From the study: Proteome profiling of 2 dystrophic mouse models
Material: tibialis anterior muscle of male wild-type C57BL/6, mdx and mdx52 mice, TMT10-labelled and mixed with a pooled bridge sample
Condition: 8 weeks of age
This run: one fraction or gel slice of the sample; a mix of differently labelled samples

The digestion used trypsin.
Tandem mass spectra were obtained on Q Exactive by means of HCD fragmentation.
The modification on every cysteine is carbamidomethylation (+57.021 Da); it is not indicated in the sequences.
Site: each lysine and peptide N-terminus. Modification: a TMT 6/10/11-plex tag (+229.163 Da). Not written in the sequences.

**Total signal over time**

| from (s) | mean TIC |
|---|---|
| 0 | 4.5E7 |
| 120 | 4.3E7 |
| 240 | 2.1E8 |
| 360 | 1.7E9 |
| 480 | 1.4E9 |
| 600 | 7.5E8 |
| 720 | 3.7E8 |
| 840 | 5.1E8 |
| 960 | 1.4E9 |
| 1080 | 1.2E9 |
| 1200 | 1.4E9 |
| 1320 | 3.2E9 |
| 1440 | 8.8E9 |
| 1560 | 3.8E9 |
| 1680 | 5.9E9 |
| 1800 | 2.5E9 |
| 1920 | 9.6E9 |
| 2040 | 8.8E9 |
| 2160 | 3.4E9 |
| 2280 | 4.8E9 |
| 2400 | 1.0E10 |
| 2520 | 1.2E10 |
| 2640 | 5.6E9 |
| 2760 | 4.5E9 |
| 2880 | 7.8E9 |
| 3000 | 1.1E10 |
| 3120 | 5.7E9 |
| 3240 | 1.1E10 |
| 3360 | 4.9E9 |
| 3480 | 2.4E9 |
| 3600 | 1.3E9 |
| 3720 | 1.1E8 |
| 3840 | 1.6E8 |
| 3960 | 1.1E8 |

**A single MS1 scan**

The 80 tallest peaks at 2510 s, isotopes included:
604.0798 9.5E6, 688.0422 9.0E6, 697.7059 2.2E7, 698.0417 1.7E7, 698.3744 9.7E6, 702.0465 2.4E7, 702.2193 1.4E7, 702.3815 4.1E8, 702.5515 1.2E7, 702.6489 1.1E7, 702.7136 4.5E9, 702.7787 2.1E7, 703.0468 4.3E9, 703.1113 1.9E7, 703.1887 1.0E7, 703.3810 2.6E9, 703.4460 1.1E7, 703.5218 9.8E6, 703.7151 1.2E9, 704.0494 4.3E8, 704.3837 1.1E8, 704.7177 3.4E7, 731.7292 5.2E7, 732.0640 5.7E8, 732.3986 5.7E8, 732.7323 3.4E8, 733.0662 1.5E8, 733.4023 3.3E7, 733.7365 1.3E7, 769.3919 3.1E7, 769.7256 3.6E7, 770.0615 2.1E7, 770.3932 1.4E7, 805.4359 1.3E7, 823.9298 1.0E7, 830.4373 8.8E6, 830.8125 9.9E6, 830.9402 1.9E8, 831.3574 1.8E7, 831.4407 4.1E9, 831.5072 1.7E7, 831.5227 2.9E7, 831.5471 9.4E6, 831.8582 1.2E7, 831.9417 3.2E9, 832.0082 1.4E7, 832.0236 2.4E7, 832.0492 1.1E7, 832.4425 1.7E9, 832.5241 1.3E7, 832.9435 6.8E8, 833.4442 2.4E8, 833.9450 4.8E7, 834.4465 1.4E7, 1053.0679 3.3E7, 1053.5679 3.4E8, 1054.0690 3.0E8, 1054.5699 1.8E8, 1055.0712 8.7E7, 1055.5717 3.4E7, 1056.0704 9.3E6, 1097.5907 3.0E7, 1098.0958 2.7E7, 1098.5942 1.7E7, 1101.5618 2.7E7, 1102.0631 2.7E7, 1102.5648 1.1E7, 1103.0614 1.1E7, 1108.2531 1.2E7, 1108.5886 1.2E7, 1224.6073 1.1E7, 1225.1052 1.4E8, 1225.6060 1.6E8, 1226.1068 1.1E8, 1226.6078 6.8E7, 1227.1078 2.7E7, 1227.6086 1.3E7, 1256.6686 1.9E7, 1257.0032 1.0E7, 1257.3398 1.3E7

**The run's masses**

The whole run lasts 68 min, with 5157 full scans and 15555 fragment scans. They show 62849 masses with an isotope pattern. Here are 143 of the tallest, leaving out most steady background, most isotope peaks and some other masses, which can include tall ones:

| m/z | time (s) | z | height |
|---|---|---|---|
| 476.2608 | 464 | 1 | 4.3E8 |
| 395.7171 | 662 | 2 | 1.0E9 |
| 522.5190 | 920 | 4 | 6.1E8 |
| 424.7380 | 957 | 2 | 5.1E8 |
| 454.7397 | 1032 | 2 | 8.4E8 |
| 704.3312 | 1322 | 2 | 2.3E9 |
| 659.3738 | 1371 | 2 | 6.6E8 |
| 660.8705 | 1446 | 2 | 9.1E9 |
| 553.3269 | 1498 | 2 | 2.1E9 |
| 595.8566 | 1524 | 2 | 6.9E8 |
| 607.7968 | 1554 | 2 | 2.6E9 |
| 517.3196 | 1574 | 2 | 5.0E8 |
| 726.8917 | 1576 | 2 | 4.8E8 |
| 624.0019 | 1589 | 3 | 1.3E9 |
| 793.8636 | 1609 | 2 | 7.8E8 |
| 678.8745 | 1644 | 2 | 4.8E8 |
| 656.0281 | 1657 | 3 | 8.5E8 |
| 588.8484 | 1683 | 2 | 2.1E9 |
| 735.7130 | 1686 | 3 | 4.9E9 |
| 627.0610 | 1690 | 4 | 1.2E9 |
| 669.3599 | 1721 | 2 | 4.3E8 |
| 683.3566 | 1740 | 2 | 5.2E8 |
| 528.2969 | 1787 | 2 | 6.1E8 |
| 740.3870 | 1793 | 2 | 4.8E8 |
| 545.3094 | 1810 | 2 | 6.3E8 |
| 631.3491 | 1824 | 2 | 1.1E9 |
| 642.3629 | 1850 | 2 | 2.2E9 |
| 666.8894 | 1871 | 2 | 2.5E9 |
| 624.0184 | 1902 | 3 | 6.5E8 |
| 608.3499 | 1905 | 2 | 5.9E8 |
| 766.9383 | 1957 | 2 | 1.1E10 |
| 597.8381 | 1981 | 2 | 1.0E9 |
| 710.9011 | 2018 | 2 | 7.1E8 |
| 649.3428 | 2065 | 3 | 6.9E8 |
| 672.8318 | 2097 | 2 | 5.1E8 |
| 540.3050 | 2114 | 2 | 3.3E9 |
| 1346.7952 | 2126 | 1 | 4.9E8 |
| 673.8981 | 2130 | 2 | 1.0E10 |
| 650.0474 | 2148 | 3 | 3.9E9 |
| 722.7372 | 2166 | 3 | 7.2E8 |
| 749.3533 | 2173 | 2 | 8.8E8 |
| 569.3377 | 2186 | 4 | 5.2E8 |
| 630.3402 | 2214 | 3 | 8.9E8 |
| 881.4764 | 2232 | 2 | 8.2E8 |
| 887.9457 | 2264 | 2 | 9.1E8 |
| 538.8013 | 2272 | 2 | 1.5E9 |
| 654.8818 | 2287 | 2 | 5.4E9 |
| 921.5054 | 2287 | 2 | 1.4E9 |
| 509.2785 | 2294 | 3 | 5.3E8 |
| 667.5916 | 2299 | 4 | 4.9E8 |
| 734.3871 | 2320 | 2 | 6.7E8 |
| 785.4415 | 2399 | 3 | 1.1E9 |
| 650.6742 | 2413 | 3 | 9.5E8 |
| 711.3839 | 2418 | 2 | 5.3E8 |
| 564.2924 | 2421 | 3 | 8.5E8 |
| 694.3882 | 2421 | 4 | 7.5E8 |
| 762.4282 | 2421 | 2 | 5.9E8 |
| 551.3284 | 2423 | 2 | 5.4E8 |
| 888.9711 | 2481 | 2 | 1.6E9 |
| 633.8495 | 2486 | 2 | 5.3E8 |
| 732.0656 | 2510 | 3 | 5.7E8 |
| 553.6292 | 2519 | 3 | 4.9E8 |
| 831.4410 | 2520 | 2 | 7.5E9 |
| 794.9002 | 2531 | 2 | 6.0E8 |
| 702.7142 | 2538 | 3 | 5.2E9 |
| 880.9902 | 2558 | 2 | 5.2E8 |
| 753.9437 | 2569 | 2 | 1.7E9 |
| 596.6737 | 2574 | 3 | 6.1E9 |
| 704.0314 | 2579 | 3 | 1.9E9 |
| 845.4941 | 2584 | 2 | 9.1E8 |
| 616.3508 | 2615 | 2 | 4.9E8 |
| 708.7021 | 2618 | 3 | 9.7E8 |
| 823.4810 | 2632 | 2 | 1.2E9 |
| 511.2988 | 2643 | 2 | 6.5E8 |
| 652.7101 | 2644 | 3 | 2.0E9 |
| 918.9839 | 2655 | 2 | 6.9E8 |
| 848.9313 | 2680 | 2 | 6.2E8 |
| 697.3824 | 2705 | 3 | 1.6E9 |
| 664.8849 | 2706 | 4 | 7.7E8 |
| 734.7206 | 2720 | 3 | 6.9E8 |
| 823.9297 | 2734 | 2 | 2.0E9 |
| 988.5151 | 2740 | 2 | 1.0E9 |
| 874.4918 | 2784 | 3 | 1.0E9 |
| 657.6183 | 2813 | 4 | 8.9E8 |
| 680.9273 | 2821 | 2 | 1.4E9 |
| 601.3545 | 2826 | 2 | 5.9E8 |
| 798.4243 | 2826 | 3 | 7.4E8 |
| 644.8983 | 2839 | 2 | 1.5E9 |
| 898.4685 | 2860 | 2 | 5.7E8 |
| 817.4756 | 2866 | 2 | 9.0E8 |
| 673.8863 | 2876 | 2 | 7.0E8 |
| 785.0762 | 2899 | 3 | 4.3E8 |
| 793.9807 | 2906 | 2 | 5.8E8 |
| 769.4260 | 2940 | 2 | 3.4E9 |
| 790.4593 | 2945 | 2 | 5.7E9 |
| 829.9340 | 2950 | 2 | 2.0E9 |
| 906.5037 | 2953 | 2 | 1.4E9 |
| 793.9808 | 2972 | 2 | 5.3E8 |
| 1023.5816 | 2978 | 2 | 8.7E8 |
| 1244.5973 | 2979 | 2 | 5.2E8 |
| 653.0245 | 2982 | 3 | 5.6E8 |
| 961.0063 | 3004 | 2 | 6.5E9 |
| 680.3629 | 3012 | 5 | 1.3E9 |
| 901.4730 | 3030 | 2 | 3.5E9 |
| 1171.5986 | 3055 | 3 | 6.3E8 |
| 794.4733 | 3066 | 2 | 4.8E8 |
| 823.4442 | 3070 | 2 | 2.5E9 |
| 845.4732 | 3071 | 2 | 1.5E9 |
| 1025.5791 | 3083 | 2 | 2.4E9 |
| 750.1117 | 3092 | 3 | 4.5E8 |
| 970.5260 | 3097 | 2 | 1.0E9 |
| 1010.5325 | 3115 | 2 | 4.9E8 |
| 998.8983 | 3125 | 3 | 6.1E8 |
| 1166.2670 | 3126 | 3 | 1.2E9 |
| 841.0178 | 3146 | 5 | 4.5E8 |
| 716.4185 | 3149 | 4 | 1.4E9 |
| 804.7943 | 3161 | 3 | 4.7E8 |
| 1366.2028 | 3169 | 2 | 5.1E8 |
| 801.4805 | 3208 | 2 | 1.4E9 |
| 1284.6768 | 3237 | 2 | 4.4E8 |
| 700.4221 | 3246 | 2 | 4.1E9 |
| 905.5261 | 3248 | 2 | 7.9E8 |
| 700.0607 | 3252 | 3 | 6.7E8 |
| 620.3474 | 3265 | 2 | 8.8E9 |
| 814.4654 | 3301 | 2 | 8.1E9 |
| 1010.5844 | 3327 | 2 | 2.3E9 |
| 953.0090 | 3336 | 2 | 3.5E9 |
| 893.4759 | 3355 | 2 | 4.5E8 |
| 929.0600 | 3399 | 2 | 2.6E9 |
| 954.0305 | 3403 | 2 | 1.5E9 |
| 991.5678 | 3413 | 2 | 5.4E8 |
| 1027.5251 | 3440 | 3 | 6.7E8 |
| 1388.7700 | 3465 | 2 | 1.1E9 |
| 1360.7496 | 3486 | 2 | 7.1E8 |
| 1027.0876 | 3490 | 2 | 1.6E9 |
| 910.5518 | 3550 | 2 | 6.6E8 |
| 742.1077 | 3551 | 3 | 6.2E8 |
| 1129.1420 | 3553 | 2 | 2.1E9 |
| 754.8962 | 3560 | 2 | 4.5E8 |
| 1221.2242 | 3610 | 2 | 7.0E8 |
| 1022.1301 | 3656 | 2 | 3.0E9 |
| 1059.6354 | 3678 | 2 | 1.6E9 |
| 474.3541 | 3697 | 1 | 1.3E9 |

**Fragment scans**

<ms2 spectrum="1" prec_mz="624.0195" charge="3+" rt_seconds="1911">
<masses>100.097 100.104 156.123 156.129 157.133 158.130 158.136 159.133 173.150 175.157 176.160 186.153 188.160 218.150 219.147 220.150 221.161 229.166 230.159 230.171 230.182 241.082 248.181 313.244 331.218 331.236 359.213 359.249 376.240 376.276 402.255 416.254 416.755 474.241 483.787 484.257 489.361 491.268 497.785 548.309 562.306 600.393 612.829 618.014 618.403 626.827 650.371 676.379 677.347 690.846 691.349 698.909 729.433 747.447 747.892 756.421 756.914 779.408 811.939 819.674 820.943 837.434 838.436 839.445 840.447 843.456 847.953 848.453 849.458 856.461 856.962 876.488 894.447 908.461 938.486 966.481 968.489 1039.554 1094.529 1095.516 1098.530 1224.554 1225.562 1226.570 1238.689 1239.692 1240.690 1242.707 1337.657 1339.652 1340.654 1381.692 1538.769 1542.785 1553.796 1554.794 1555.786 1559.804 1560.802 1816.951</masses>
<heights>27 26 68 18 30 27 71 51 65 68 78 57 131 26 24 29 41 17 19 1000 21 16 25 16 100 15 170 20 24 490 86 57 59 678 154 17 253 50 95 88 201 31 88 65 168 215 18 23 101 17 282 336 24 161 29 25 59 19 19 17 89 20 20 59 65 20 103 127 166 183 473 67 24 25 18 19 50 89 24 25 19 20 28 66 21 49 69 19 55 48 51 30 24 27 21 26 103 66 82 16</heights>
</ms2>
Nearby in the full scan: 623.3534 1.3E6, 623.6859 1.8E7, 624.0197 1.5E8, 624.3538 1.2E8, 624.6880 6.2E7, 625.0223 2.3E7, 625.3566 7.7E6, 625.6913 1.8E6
Explained peaks: y1 +K = 376.276; y2 +I = 489.361; y3 +E = 618.403; y4 +E = 747.447; y5 +E = 876.488; y6 +Y = 1039.554; y7^2+ +K = 698.909; y8^2+ +D = 756.421; b1 +E = 359.213; b2 +D = 474.241; b3^2+ +K = 416.254; b4^2+ +Y = 497.785; b5^2+ +E = 562.306; b6^2+ +E = 626.827; b7 +E = 1381.692; b7^2+ = 691.349; b8^2+ +I = 747.892; y1-NH3 = 359.249; y3-H2O = 600.393; y4-H2O = 729.433; a1 = 331.218; precursor-H2O^3+ = 618.014; KYE internal = 650.371; cleaved tag = 230.171; b3^2+ M+1 = 416.755
Proposed peptide: EDKYEEEIK
Confidence in the match: 99%
Also possible: none close

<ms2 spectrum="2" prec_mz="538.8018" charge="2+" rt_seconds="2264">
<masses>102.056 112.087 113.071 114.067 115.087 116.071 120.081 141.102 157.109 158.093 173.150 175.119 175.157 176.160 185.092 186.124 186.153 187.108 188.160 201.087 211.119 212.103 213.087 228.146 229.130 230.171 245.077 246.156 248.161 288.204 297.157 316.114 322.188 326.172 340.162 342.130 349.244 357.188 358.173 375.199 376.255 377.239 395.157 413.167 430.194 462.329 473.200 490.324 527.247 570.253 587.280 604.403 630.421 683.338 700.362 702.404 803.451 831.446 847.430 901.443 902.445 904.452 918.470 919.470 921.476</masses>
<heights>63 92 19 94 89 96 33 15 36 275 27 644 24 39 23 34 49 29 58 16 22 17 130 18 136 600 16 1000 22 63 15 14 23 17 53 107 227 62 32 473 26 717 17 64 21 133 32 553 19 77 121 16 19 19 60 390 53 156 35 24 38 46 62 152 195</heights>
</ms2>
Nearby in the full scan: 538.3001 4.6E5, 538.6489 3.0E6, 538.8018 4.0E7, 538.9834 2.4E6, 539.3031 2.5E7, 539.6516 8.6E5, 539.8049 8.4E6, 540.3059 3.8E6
Explained peaks: y1 +R = 175.119; y2 +A = 246.156; y3 +E = 375.199; y5 +PD = 587.280; y6 +L = 700.362; b1 +F = 377.239; b2 +L = 490.324; b4 +PD = 702.404; b5 +E = 831.446; y1-H2O = 157.109; y1-NH3 = 158.093; y2-H2O = 228.146; y2-NH3 = 229.130; y3-H2O = 357.188; y3-NH3 = 358.173; y4-NH3 = 473.200; y5-NH3 = 570.253; y6-NH3 = 683.338; a1 = 349.244; a2 = 462.329; a5 = 803.451; PD-CO internal = 185.092; EA internal = 201.087; PD internal = 213.087; DE internal = 245.077; DEA internal = 316.114; LPD internal = 326.172; PDE internal = 342.130; PDEA internal = 413.167; imm E = 102.056; imm R-NH3 = 112.087; imm F = 120.081; cleaved tag = 230.171
Proposed peptide: FLPDEAR
Confidence in the match: 95%
Also possible: none close

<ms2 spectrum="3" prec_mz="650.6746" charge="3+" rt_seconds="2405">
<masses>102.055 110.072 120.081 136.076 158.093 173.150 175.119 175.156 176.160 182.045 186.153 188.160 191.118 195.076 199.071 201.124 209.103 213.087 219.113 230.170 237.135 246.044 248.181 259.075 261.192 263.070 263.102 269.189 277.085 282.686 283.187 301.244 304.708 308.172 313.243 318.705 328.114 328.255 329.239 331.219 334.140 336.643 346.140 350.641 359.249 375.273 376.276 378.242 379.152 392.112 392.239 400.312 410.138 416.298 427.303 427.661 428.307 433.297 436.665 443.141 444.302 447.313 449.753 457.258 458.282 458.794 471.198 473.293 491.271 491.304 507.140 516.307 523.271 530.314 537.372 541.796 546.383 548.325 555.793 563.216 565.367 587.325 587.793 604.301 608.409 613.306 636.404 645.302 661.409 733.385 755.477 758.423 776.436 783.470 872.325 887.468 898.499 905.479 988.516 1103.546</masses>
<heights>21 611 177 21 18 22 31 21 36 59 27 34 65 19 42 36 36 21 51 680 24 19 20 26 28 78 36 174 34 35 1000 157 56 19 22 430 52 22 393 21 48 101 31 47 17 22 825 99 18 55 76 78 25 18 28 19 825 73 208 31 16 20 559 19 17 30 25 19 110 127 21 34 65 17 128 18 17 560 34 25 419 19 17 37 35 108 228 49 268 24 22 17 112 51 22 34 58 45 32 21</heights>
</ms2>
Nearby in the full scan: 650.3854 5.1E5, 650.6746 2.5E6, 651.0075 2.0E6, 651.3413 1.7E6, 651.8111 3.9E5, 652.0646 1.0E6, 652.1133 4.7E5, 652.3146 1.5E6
Explained peaks: y1 +K = 376.276; y2 +D = 491.304; y3 +G = 548.325; y4 +L = 661.409; y5 +D = 776.436; y6 +E = 905.479; b1 +V = 329.239; b2 +V = 428.307; b3 +H = 565.367; b3^2+ = 283.187; b4 +A = 636.404; b4^2+ = 318.705; b5 +F = 783.470; b5^2+ = 392.239; b6 +D = 898.499; b6^2+ = 449.753; b7^2+ +M(+15.99) = 523.271; b8^2+ +E = 587.793; b9^2+ +D = 645.302; y1-NH3 = 359.249; y2-H2O = 473.293; y3-H2O = 530.314; y5-H2O = 758.423; y6-H2O = 887.468; y7-CH4SO = 988.516; y8-CH4SO = 1103.546; a1 = 301.244; a2 = 400.312; a3 = 537.372; a4 = 608.409; a5 = 755.477; AF-CO internal = 191.118; HA internal = 209.103; AF internal = 219.113; VH internal = 237.135; M(+15.99)E-H2O internal = 259.075; DM(+15.99) internal = 263.070; FD internal = 263.102; M(+15.99)E internal = 277.085; VHA internal = 308.172; AFD internal = 334.140; DM(+15.99)E internal = 392.112; FDM(+15.99) internal = 410.138; HAFD internal = 471.198; DM(+15.99)ED internal = 507.140; imm E = 102.055; imm H = 110.072; imm F = 120.081; cleaved tag = 230.170
Proposed peptide: VVHAFDM(+15.99)EDLGDK
Confidence in the match: 99%
Also possible: none close

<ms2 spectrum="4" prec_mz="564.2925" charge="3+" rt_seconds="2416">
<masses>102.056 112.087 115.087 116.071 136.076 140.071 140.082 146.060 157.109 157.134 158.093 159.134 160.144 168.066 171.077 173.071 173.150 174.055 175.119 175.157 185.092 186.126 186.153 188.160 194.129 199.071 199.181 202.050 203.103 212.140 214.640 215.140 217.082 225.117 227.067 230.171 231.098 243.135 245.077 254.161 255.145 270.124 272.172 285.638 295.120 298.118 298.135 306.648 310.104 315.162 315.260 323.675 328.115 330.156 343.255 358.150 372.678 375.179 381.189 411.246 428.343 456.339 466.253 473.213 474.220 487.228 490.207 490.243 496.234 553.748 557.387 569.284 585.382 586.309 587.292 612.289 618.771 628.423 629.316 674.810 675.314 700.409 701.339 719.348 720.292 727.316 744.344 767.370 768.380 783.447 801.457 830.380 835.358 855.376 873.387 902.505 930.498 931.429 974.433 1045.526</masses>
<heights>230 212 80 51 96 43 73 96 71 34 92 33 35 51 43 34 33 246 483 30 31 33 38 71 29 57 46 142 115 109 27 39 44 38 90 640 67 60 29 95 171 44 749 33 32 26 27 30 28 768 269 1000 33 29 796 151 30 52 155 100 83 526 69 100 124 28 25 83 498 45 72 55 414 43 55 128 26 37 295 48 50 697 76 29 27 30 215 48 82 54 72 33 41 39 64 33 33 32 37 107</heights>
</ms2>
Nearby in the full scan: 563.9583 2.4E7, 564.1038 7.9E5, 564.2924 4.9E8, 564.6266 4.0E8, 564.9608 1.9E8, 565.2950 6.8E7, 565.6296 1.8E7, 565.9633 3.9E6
Explained peaks: y1 +R = 175.119; y2 +P = 272.172; y3^2+ +R = 214.640; y4^2+ +W(+31.99) = 323.675; y5^2+ +D = 381.189; y7^2+ +TE = 496.234; y8^2+ +D = 553.748; y10^2+ +IE = 674.810; b1 +L = 343.255; b2 +I = 456.339; b3 +E = 585.382; b4 +D = 700.409; b5 +T = 801.457; b6 +E = 930.498; b7 +D = 1045.526; y1-H2O = 157.109; y1-NH3 = 158.093; y2-H2O = 254.161; y2-NH3 = 255.145; y3-NH3 = 411.246; y4-NH3 = 629.316; y4-NH3^2+ = 315.162; y5-NH3 = 744.344; y5-NH3^2+ = 372.678; y6-NH3 = 873.387; y7-NH3 = 974.433; y7-H2O^2+ = 487.228; b5-H2O = 783.447; a1 = 315.260; a2 = 428.343; a3 = 557.387; a6 = 902.505; DT-H2O internal = 199.071; TE-CO internal = 203.103; IE-CO internal = 215.140; DT internal = 217.082; ED-H2O internal = 227.067; TE internal = 231.098; IE internal = 243.135; ED internal = 245.077; W(+31.99)R internal = 375.179; DW(+31.99)R internal = 490.207; imm E = 102.056; imm R-NH3 = 112.087; cleaved tag = 230.171; y10^2+ M+1 = 675.314
Proposed peptide: LIEDTEDW(+31.99)RPR
Confidence in the match: 90%
Also possible: none close

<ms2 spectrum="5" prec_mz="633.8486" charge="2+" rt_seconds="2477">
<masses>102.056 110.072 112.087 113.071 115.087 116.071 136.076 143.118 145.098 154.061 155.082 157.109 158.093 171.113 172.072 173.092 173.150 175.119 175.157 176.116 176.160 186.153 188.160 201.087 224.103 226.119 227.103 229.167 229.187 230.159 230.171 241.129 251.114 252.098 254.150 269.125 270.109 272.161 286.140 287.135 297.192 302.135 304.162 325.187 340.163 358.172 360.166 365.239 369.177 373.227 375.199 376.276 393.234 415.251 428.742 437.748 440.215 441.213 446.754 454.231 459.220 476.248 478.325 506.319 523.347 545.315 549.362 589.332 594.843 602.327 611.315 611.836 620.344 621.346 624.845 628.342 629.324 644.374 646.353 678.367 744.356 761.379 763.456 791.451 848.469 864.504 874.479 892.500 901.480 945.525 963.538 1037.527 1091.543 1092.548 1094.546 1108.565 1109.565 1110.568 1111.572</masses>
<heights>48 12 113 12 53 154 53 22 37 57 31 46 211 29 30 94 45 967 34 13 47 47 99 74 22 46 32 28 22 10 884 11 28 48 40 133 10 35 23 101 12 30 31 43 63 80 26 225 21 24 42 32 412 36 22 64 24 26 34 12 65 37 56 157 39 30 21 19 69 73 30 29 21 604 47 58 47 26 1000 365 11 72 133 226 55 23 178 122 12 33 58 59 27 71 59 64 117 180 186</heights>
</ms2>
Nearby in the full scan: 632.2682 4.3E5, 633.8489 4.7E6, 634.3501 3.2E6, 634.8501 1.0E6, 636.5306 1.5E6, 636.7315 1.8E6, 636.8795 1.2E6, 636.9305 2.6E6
Explained peaks: y1 +R = 175.119; y2 +E = 304.162; y3 +A = 375.199; y4 +T = 476.248; y5 +L = 589.332; y6 +G = 646.353; y7 +D = 761.379; b1 +Y = 393.234; b2 +L = 506.319; b3 +D = 621.346; b4 +G = 678.367; b5 +L = 791.451; b6 +T = 892.500; b7 +A = 963.538; y1-H2O = 157.109; y1-NH3 = 158.093; y2-NH3 = 287.135; y3-NH3 = 358.172; y4-NH3 = 459.220; y6-H2O = 628.342; y6-NH3 = 629.324; y7-NH3 = 744.356; b7-H2O = 945.525; a1 = 365.239; a2 = 478.325; a5 = 763.456; a6 = 864.504; precursor-H2O^2+ = 624.845; GL-CO internal = 143.118; TA-CO internal = 145.098; TA-H2O internal = 155.082; GL internal = 171.113; TA internal = 173.092; AE internal = 201.087; GLT-H2O internal = 254.150; GLT internal = 272.161; LDG internal = 286.140; TAE internal = 302.135; imm E = 102.056; imm R-NH3 = 112.087; imm Y = 136.076; cleaved tag = 230.171
Proposed peptide: YLDGLTAER
Confidence in the match: 99%
Also possible: none close

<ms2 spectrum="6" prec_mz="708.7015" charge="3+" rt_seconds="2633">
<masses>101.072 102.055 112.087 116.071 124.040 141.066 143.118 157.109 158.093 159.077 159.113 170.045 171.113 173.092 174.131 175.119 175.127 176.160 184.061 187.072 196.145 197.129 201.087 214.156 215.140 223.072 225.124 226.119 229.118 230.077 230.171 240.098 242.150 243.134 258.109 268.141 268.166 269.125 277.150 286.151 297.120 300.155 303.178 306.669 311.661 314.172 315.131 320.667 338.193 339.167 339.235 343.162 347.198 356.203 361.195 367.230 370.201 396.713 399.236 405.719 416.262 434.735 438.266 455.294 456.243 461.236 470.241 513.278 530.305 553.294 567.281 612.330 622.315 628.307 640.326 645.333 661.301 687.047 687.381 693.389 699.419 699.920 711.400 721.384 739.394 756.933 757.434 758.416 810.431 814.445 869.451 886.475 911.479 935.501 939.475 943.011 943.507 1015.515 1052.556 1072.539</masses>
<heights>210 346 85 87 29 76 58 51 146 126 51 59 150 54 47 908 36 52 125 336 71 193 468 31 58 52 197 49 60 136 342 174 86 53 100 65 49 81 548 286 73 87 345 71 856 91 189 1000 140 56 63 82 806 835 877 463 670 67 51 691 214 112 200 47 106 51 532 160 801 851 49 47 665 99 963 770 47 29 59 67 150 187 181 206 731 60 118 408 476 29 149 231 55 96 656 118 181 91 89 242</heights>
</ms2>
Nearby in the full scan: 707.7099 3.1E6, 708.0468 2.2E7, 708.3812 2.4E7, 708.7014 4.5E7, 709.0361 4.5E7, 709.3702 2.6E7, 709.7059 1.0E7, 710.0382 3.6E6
Explained peaks: y1 +R = 175.119; y2 +Q = 303.178; y3 +L = 416.262; y4 +N = 530.305; y5 +D = 645.333; y6 +I = 758.416; y7 +Q = 886.475; y8 +E = 1015.515; y9 +G = 1072.539; b1 +H = 367.230; b2 +A = 438.266; b3 +D = 553.294; b3^2+ = 277.150; b4 +S = 640.326; b4^2+ = 320.667; b5 +V = 739.394; b5^2+ = 370.201; b6 +A = 810.431; b6^2+ = 405.719; b7 +E = 939.475; b7^2+ = 470.241; b8 +L = 1052.556; y1-H2O = 157.109; y1-NH3 = 158.093; y2-NH3 = 286.151; y3-NH3 = 399.236; y4-NH3 = 513.278; y5-NH3 = 628.307; y7-NH3 = 869.451; y7-H2O^2+ = 434.735; b4-H2O = 622.315; b4-H2O^2+ = 311.661; b5-H2O = 721.384; b5-H2O^2+ = 361.195; b6-H2O^2+ = 396.713; b7-H2O^2+ = 461.236; a1 = 339.235; a4 = 612.330; a5 = 711.400; a7 = 911.479; VA-CO internal = 143.118; AD-CO internal = 159.077; VA internal = 171.113; AE-CO internal = 173.092; AD internal = 187.072; AE internal = 201.087; QI-CO internal = 214.156; EL-CO internal = 215.140; EL-H2O internal = 225.124; ID internal = 229.118; DN internal = 230.077; EQ-H2O internal = 240.098; QI internal = 242.150; EL internal = 243.134; EQ internal = 258.109; GEQ-H2O internal = 297.120; VAE internal = 300.155; AEL internal = 314.172; GEQ internal = 315.131; IDN internal = 343.162; IDNL internal = 456.243; imm Q = 101.072; imm E = 102.055; imm R-NH3 = 112.087; cleaved tag = 230.171
Proposed peptide: HADSVAELGEQIDNLQR
Confidence in the match: 99%
Also possible: none close

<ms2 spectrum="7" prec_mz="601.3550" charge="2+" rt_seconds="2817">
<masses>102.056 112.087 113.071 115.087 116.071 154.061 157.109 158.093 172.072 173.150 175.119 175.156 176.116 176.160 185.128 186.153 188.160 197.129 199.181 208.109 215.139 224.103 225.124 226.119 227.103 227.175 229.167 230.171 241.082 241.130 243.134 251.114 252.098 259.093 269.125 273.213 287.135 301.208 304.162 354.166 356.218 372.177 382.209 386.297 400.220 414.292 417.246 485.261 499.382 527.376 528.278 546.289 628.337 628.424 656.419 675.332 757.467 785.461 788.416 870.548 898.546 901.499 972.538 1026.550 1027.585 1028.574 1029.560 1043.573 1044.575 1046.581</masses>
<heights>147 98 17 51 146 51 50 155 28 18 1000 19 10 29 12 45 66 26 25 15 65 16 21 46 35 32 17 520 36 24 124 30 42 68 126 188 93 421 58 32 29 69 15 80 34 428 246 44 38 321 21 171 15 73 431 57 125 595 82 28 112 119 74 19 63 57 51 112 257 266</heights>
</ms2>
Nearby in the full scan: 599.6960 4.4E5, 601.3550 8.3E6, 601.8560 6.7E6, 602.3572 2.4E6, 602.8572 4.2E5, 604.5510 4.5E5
Explained peaks: y1 +R = 175.119; y2 +E = 304.162; y3 +I = 417.246; y4 +E = 546.289; y5 +E = 675.332; y6 +L = 788.416; y7 +L = 901.499; b1 +A = 301.208; b2 +L = 414.292; b3 +L = 527.376; b4 +E = 656.419; b5 +E = 785.461; b6 +I = 898.546; b7 +E = 1027.585; y1-H2O = 157.109; y1-NH3 = 158.093; y2-NH3 = 287.135; y3-NH3 = 400.220; y4-H2O = 528.278; a1 = 273.213; a2 = 386.297; a3 = 499.382; a4 = 628.424; a5 = 757.467; a6 = 870.548; LL-CO internal = 199.181; LE-CO internal = 215.139; LE-H2O internal = 225.124; LL internal = 227.175; EE-H2O internal = 241.082; LE internal = 243.134; EE internal = 259.093; LEE-H2O internal = 354.166; LLE internal = 356.218; LEE internal = 372.177; LLEE internal = 485.261; imm E = 102.056; imm R-NH3 = 112.087; cleaved tag = 230.171
Proposed peptide: ALLEEIER
Confidence in the match: 98%
Also possible: none close

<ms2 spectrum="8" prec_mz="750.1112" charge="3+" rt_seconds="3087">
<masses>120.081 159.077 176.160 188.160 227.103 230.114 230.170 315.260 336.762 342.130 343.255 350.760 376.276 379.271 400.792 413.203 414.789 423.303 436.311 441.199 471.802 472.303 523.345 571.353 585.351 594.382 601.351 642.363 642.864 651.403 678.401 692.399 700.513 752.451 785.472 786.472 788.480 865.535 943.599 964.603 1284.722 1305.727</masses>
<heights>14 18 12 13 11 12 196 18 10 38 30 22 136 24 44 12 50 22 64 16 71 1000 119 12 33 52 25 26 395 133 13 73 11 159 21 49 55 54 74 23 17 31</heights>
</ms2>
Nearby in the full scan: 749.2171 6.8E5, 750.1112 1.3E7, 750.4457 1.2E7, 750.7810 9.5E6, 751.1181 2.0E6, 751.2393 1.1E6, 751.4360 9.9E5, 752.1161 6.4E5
Explained peaks: y1 +K = 376.276; y2 +F = 523.345; y3 +A = 594.382; y4 +G = 651.403; y5 +T = 752.451; y6 +I = 865.535; y7 +V = 964.603; y10 +PED = 1305.727; b1 +L = 343.255; b2 +K = 700.513; b2^2+ = 350.760; b3^2+ +G = 379.271; b4^2+ +A = 414.789; b5 +D = 943.599; b5^2+ = 472.303; b7^2+ +PE = 585.351; b8 +D = 1284.722; b8^2+ = 642.864; b9^2+ +V = 692.399; a1 = 315.260; TG internal = 159.077; PE internal = 227.103; TGA internal = 230.114; DPE internal = 342.130; PEDV internal = 441.199; KGAD internal = 601.351; imm F = 120.081; cleaved tag = 230.170
Proposed peptide: LKGADPEDVITGAFK
Confidence in the match: 99%
Also possible: none close

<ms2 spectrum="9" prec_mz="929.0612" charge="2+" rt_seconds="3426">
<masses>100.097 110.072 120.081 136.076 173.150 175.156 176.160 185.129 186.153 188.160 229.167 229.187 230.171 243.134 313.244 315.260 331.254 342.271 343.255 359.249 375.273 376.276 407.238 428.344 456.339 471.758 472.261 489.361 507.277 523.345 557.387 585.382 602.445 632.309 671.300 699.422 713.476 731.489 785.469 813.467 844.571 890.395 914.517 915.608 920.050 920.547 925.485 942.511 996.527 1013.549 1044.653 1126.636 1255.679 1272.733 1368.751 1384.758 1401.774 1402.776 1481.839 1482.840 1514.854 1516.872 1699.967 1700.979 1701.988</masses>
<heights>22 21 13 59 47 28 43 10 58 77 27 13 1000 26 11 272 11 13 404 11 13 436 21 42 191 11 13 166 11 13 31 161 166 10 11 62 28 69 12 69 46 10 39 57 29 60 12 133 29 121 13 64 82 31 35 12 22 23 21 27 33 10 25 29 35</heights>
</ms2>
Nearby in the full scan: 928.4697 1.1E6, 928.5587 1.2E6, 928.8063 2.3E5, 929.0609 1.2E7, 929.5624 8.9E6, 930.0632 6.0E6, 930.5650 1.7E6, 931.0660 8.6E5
Explained peaks: y1 +K = 376.276; y2 +L = 489.361; y3 +L = 602.445; y4 +E = 731.489; y5 +L = 844.571; y6 +A = 915.608; y7 +E = 1044.653; y9 +NN = 1272.733; y10 +E = 1401.774; y11 +L = 1514.854; b1 +I = 343.255; b2 +L = 456.339; b3 +E = 585.382; b4 +N = 699.422; b5 +N = 813.467; b6 +E = 942.511; b7 +A = 1013.549; b8 +L = 1126.636; b9 +E = 1255.679; b10 +L = 1368.751; b11 +L = 1481.839; y1-NH3 = 359.249; y4-H2O = 713.476; y10-NH3 = 1384.758; b6-NH3 = 925.485; b7-NH3 = 996.527; a1 = 315.260; a2 = 428.344; a3 = 557.387; a5 = 785.469; a6 = 914.517; precursor-H2O^2+ = 920.050; precursor-NH3^2+ = 920.547; AL internal = 185.129; LE internal = 243.134; cleaved tag = 230.171; y10 M+1 = 1402.776; b11 M+1 = 1482.840
Proposed peptide: ILENNEALELLK
Confidence in the match: 99%
Also possible: none close

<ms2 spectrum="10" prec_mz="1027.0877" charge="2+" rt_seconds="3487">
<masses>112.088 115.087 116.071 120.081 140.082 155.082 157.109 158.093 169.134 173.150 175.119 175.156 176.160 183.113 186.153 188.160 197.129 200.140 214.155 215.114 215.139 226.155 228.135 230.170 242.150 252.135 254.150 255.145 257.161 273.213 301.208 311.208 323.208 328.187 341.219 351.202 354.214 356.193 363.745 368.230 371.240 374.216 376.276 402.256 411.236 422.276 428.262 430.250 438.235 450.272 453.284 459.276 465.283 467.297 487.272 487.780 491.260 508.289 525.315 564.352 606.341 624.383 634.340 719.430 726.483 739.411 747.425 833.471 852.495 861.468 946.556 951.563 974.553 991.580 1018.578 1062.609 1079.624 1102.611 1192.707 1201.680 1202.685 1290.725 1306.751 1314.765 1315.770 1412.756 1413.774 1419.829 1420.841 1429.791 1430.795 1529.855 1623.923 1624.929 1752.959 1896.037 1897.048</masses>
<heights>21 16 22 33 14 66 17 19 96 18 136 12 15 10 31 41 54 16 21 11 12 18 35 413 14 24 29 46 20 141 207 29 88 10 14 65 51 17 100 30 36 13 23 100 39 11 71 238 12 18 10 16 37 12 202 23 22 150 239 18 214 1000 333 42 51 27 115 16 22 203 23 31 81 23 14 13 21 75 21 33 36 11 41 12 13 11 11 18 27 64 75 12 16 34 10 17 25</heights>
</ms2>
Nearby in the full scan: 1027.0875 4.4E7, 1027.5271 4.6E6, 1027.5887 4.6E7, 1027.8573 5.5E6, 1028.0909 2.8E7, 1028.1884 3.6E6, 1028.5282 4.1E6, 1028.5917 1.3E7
Explained peaks: y1 +R = 175.119; y3 +PV = 371.240; y4 +G = 428.262; y5 +P = 525.315; y6 +V = 624.383; y7 +D = 739.411; y8 +I = 852.495; y9 +V = 951.563; y10 +Q = 1079.624; y11 +L = 1192.707; y12 +N = 1306.751; y13 +I = 1419.829; y15 +GF = 1623.923; y16 +E = 1752.959; b1 +A = 301.208; b2 +E = 430.250; b3 +G = 487.272; b4 +F = 634.340; b5 +I = 747.425; b6 +N = 861.468; b7 +L = 974.553; b8 +Q = 1102.611; b9 +V = 1201.680; b10 +I = 1314.765; b11 +D = 1429.791; y1-H2O = 157.109; y1-NH3 = 158.093; y2-NH3 = 257.161; y3-NH3 = 354.214; y4-NH3 = 411.236; y5-NH3 = 508.289; b11-NH3 = 1412.756; a1 = 273.213; a2 = 402.256; a3 = 459.276; a5 = 719.430; a6 = 833.471; a7 = 946.556; precursor-NH3^2+ = 1018.578; PG internal = 155.082; VP-CO internal = 169.134; VP internal = 197.129; IN-CO internal = 200.140; LQ-CO internal = 214.155; IN internal = 228.135; LQ internal = 242.150; PGP internal = 252.135; VPG internal = 254.150; VID internal = 328.187; INL internal = 341.219; VPGP internal = 351.202; NLQ internal = 356.193; imm R-NH3 = 112.088; imm F = 120.081; cleaved tag = 230.170; b9 M+1 = 1202.685; b10 M+1 = 1315.770; y13 M+1 = 1420.841; b11 M+1 = 1430.795
Proposed peptide: AEGFINLQVIDVPGPVR
Confidence in the match: 99%
Also possible: none close

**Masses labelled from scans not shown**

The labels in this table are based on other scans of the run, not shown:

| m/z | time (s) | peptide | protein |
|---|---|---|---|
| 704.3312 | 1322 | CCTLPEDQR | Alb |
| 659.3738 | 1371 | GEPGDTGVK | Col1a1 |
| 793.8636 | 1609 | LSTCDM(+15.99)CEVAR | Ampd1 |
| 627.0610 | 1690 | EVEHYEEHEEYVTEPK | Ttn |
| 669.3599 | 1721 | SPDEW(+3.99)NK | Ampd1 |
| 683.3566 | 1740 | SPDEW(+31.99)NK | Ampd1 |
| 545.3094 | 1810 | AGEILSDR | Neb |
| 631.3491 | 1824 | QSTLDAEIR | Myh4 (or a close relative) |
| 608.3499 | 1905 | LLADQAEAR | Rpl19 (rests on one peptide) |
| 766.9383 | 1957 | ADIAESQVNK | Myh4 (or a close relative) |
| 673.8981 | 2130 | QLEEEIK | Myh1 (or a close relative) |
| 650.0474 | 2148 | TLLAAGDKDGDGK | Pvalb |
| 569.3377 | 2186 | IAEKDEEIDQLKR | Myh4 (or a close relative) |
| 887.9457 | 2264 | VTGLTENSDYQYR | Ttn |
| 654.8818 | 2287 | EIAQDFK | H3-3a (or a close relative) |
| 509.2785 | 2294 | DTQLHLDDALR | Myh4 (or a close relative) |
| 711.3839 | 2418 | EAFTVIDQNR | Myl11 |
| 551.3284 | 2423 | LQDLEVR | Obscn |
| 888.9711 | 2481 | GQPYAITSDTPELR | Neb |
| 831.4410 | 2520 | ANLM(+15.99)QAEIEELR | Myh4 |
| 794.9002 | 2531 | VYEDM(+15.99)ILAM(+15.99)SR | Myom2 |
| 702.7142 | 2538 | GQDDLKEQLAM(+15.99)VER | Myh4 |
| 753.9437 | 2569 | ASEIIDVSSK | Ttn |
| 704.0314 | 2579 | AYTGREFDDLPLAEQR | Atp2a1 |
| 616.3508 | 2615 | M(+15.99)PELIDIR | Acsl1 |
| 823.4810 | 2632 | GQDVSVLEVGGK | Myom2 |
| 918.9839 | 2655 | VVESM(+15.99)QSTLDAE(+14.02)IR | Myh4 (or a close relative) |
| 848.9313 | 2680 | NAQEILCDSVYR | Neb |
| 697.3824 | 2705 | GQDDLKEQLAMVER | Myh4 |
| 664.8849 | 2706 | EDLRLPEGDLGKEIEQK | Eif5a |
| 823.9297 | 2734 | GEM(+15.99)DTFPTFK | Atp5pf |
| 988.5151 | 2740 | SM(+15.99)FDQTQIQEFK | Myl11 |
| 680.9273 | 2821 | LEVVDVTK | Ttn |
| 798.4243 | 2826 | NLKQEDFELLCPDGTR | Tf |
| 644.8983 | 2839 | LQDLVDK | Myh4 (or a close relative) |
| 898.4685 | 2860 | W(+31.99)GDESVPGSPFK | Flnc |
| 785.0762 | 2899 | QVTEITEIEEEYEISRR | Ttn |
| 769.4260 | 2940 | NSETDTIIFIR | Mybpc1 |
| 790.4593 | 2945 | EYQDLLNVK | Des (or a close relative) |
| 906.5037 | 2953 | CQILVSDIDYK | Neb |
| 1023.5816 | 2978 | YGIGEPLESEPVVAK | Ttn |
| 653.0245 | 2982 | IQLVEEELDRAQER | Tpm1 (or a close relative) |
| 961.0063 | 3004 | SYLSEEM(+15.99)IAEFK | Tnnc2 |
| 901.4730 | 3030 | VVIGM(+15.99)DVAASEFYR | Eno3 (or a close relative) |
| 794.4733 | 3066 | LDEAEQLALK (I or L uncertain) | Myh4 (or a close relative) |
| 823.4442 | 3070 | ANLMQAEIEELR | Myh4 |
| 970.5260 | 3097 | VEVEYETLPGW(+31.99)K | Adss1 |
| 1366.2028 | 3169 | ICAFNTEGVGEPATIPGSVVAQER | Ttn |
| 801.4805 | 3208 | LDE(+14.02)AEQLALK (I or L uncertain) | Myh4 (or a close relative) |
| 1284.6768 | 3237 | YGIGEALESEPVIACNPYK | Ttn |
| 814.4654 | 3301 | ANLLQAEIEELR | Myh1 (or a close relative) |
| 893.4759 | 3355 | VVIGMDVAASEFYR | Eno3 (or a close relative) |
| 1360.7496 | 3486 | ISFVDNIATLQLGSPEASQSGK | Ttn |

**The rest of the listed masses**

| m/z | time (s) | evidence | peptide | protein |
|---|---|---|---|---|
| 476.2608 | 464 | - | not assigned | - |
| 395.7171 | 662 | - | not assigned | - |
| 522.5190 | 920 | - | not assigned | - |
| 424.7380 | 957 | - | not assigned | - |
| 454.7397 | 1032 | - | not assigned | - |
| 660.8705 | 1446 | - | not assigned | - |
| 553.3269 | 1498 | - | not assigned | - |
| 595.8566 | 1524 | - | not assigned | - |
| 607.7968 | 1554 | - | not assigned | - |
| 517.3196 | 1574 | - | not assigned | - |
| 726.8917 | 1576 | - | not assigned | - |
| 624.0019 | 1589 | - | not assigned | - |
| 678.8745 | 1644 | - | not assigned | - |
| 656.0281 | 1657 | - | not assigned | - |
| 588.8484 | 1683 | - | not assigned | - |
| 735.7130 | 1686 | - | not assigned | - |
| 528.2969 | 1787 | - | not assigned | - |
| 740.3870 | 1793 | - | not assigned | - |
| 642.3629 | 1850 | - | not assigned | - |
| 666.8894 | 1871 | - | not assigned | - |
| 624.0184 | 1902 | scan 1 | EDKYEEEIK | Tpm1 (or a close relative) |
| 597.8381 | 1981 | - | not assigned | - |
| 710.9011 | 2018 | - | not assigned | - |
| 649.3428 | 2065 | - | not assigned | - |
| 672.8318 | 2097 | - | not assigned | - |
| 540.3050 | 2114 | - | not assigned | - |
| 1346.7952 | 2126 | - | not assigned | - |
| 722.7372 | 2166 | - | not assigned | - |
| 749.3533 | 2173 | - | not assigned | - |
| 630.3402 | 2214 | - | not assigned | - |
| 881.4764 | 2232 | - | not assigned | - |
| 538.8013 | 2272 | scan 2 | FLPDEAR | Ndufc2 |
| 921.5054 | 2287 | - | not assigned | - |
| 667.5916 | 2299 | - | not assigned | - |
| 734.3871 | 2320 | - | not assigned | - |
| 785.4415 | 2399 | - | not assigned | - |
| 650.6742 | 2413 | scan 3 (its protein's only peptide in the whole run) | VVHAFDM(+15.99)EDLGDK | Cisd1 (rests on one peptide) |
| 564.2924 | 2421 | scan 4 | LIEDTEDW(+31.99)RPR | Pdlim5 |
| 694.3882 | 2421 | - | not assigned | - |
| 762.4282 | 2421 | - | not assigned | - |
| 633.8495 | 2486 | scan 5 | YLDGLTAER | KRT2 of Homo sapiens (or a close relative), a contaminant |
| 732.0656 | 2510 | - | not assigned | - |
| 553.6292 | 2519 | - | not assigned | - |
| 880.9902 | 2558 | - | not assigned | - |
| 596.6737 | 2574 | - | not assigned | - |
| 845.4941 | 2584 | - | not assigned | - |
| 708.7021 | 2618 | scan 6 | HADSVAELGEQIDNLQR | Myh4 (or a close relative) |
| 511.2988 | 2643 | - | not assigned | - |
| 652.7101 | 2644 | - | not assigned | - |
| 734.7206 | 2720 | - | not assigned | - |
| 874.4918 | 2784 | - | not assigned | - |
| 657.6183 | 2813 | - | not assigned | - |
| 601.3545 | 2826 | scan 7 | ALLEEIER | Plec (or a close relative) |
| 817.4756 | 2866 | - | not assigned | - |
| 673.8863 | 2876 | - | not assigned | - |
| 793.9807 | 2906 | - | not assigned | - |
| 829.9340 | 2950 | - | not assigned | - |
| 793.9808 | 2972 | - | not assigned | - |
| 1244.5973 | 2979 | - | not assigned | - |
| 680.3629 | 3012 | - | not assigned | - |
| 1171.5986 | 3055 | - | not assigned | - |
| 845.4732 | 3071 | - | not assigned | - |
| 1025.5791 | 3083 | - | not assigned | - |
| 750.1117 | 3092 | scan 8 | LKGADPEDVITGAFK | Myl11 |
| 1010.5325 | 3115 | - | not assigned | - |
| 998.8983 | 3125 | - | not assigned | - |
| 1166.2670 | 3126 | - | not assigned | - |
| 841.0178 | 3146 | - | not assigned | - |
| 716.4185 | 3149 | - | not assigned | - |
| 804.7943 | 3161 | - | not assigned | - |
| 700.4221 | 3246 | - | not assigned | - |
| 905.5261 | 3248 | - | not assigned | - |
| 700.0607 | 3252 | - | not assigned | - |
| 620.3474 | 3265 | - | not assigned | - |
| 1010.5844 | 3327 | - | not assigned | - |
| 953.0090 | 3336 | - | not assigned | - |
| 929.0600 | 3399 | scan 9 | ILENNEALELLK | Eno3 |
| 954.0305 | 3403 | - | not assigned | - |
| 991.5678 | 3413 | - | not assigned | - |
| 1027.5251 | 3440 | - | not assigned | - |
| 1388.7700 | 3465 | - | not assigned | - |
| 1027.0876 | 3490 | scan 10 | AEGFINLQVIDVPGPVR | Ttn |
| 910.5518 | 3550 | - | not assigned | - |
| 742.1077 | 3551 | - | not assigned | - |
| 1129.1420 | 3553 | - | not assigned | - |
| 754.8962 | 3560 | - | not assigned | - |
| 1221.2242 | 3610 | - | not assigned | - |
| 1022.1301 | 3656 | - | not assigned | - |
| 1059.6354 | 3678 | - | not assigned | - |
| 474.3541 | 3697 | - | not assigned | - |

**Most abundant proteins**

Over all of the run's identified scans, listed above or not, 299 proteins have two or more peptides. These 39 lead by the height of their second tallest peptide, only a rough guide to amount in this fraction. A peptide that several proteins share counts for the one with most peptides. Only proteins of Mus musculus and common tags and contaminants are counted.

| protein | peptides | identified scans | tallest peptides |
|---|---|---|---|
| Myosin-1 (Myh1, Q5SX40) | 22 | 48 | 1.0E10 8.1E9 2.1E8 |
| Myosin-4 (Myh4, Q5SX39) | 85 | 195 | 1.1E10 7.5E9 5.2E9 |
| Beta-enolase (Eno3, P21550) | 11 | 20 | 3.5E9 2.6E9 1.4E8 |
| Titin (Ttn, A2ASS6) | 193 | 250 | 1.7E9 1.6E9 1.4E9 |
| Nebulin (Neb, A0A571BF58) | 51 | 71 | 3.2E9 1.6E9 1.4E9 |
| Myomesin 2 (Myom2, Q14BI5) | 13 | 19 | 1.2E9 6.0E8 2.2E7 |
| Tropomyosin alpha-1 chain (Tpm1, P58771) | 18 | 36 | 6.5E8 5.6E8 4.0E8 |
| Myosin regulatory light chain 11 (Myl11, P97457) | 17 | 28 | 1.0E9 5.3E8 4.5E8 |
| AMP deaminase 1 (Ampd1, Q3V1D3) | 9 | 18 | 7.8E8 5.2E8 3.2E7 |
| Collagen alpha-1(I) chain (Col1a1, P11087) | 3 | 13 | 6.6E8 3.8E8 5.5E6 |
| Actin, alpha skeletal muscle (Acta1, P68134) | 11 | 18 | 5.1E8 2.9E8 2.2E8 |
| Albumin (Alb, P07724) | 9 | 10 | 2.3E9 2.4E8 1.7E8 |
| Sarcoplasmic/endoplasmic reticulum calcium ATPase 1 (Atp2a1, Q8R429) | 18 | 32 | 1.9E9 1.9E8 1.4E8 |
| Plectin (Plec, Q9QXS1) | 30 | 31 | 5.9E8 1.8E8 1.7E8 |
| Filamin-C (Flnc, Q8VHX6) | 11 | 18 | 5.7E8 1.5E8 4.7E7 |
| Phosphorylase b kinase regulatory subunit beta (Phkb, Q7TSH2) | 2 | 5 | 1.7E8 1.5E8 |
| Desmin (Des, P31001) | 12 | 16 | 5.7E9 1.4E8 4.7E7 |
| 26S proteasome non-ATPase regulatory subunit 12 (Psmd12, Q9D8W5) | 3 | 4 | 1.5E8 1.1E8 1.6E6 |
| Laminin subunit beta-2 (Lamb2, Q61292) | 2 | 2 | 1.4E8 1.0E8 |
| ATP synthase F(1) complex subunit alpha, mitochondrial (Atp5f1a, Q03265) | 6 | 9 | 1.5E8 9.5E7 5.1E7 |
| Transaldolase (Taldo1, Q93092) | 2 | 5 | 2.0E8 9.2E7 |
| Pyruvate kinase PKM (Pkm, P52480) | 7 | 8 | 2.0E8 9.1E7 8.5E7 |
| Glycogen phosphorylase, muscle form (Pygm, Q9WUB3) | 15 | 16 | 2.2E8 7.5E7 5.5E7 |
| Tropomyosin beta chain (Tpm2, P58774) | 8 | 11 | 2.8E8 7.5E7 3.4E7 |
| Myosin-binding protein C, slow-type (Mybpc1, Q6P6L5) | 10 | 17 | 3.4E9 7.4E7 3.9E7 |
| ATP-dependent 6-phosphofructokinase, muscle type (Pfkm, P47857) | 3 | 5 | 9.1E7 6.8E7 7.1E5 |
| Tubulin beta-4B chain (Tubb4b, P68372) (or a close relative) | 3 | 6 | 2.3E8 5.8E7 3.1E6 |
| Heterogeneous nuclear ribonucleoprotein F (Hnrnpf, Q9Z2X1) | 2 | 5 | 6.4E7 5.8E7 |
| Cytochrome b-c1 complex subunit 1, mitochondrial (Uqcrc1, Q9CZ13) | 7 | 7 | 1.8E8 5.6E7 2.3E7 |
| Collagen alpha-1(III) chain (Col3a1, P08121) | 3 | 7 | 2.9E8 5.5E7 5.1E6 |
| Fructose-bisphosphate aldolase A (Aldoa, P05064) | 13 | 14 | 7.6E7 5.4E7 2.9E7 |
| Annexin A6 (Anxa6, P14824) | 6 | 9 | 5.4E7 5.1E7 4.5E7 |
| Troponin T, fast skeletal muscle (Tnnt3, Q9QZ47) | 4 | 5 | 1.5E8 5.1E7 3.8E7 |
| ATP synthase peripheral stalk subunit F6, mitochondrial (Atp5pf, P97450) | 3 | 5 | 2.0E9 5.0E7 3.2E6 |
| Myosin-binding protein C, fast-type (Mybpc2, Q5XKE0) | 12 | 15 | 4.1E8 4.6E7 2.7E7 |
| Troponin C, skeletal muscle (Tnnc2, P20801) | 7 | 17 | 6.5E9 4.4E7 1.5E7 |
| Creatine kinase M-type (Ckm, P07310) | 8 | 10 | 1.8E8 4.4E7 9.7E6 |
| Small ribosomal subunit protein eS1 (Rps3a, P97351) | 2 | 2 | 3.6E8 4.1E7 |
| Alpha-actinin-3 (Actn3, O88990) | 14 | 16 | 2.1E8 4.0E7 3.3E7 |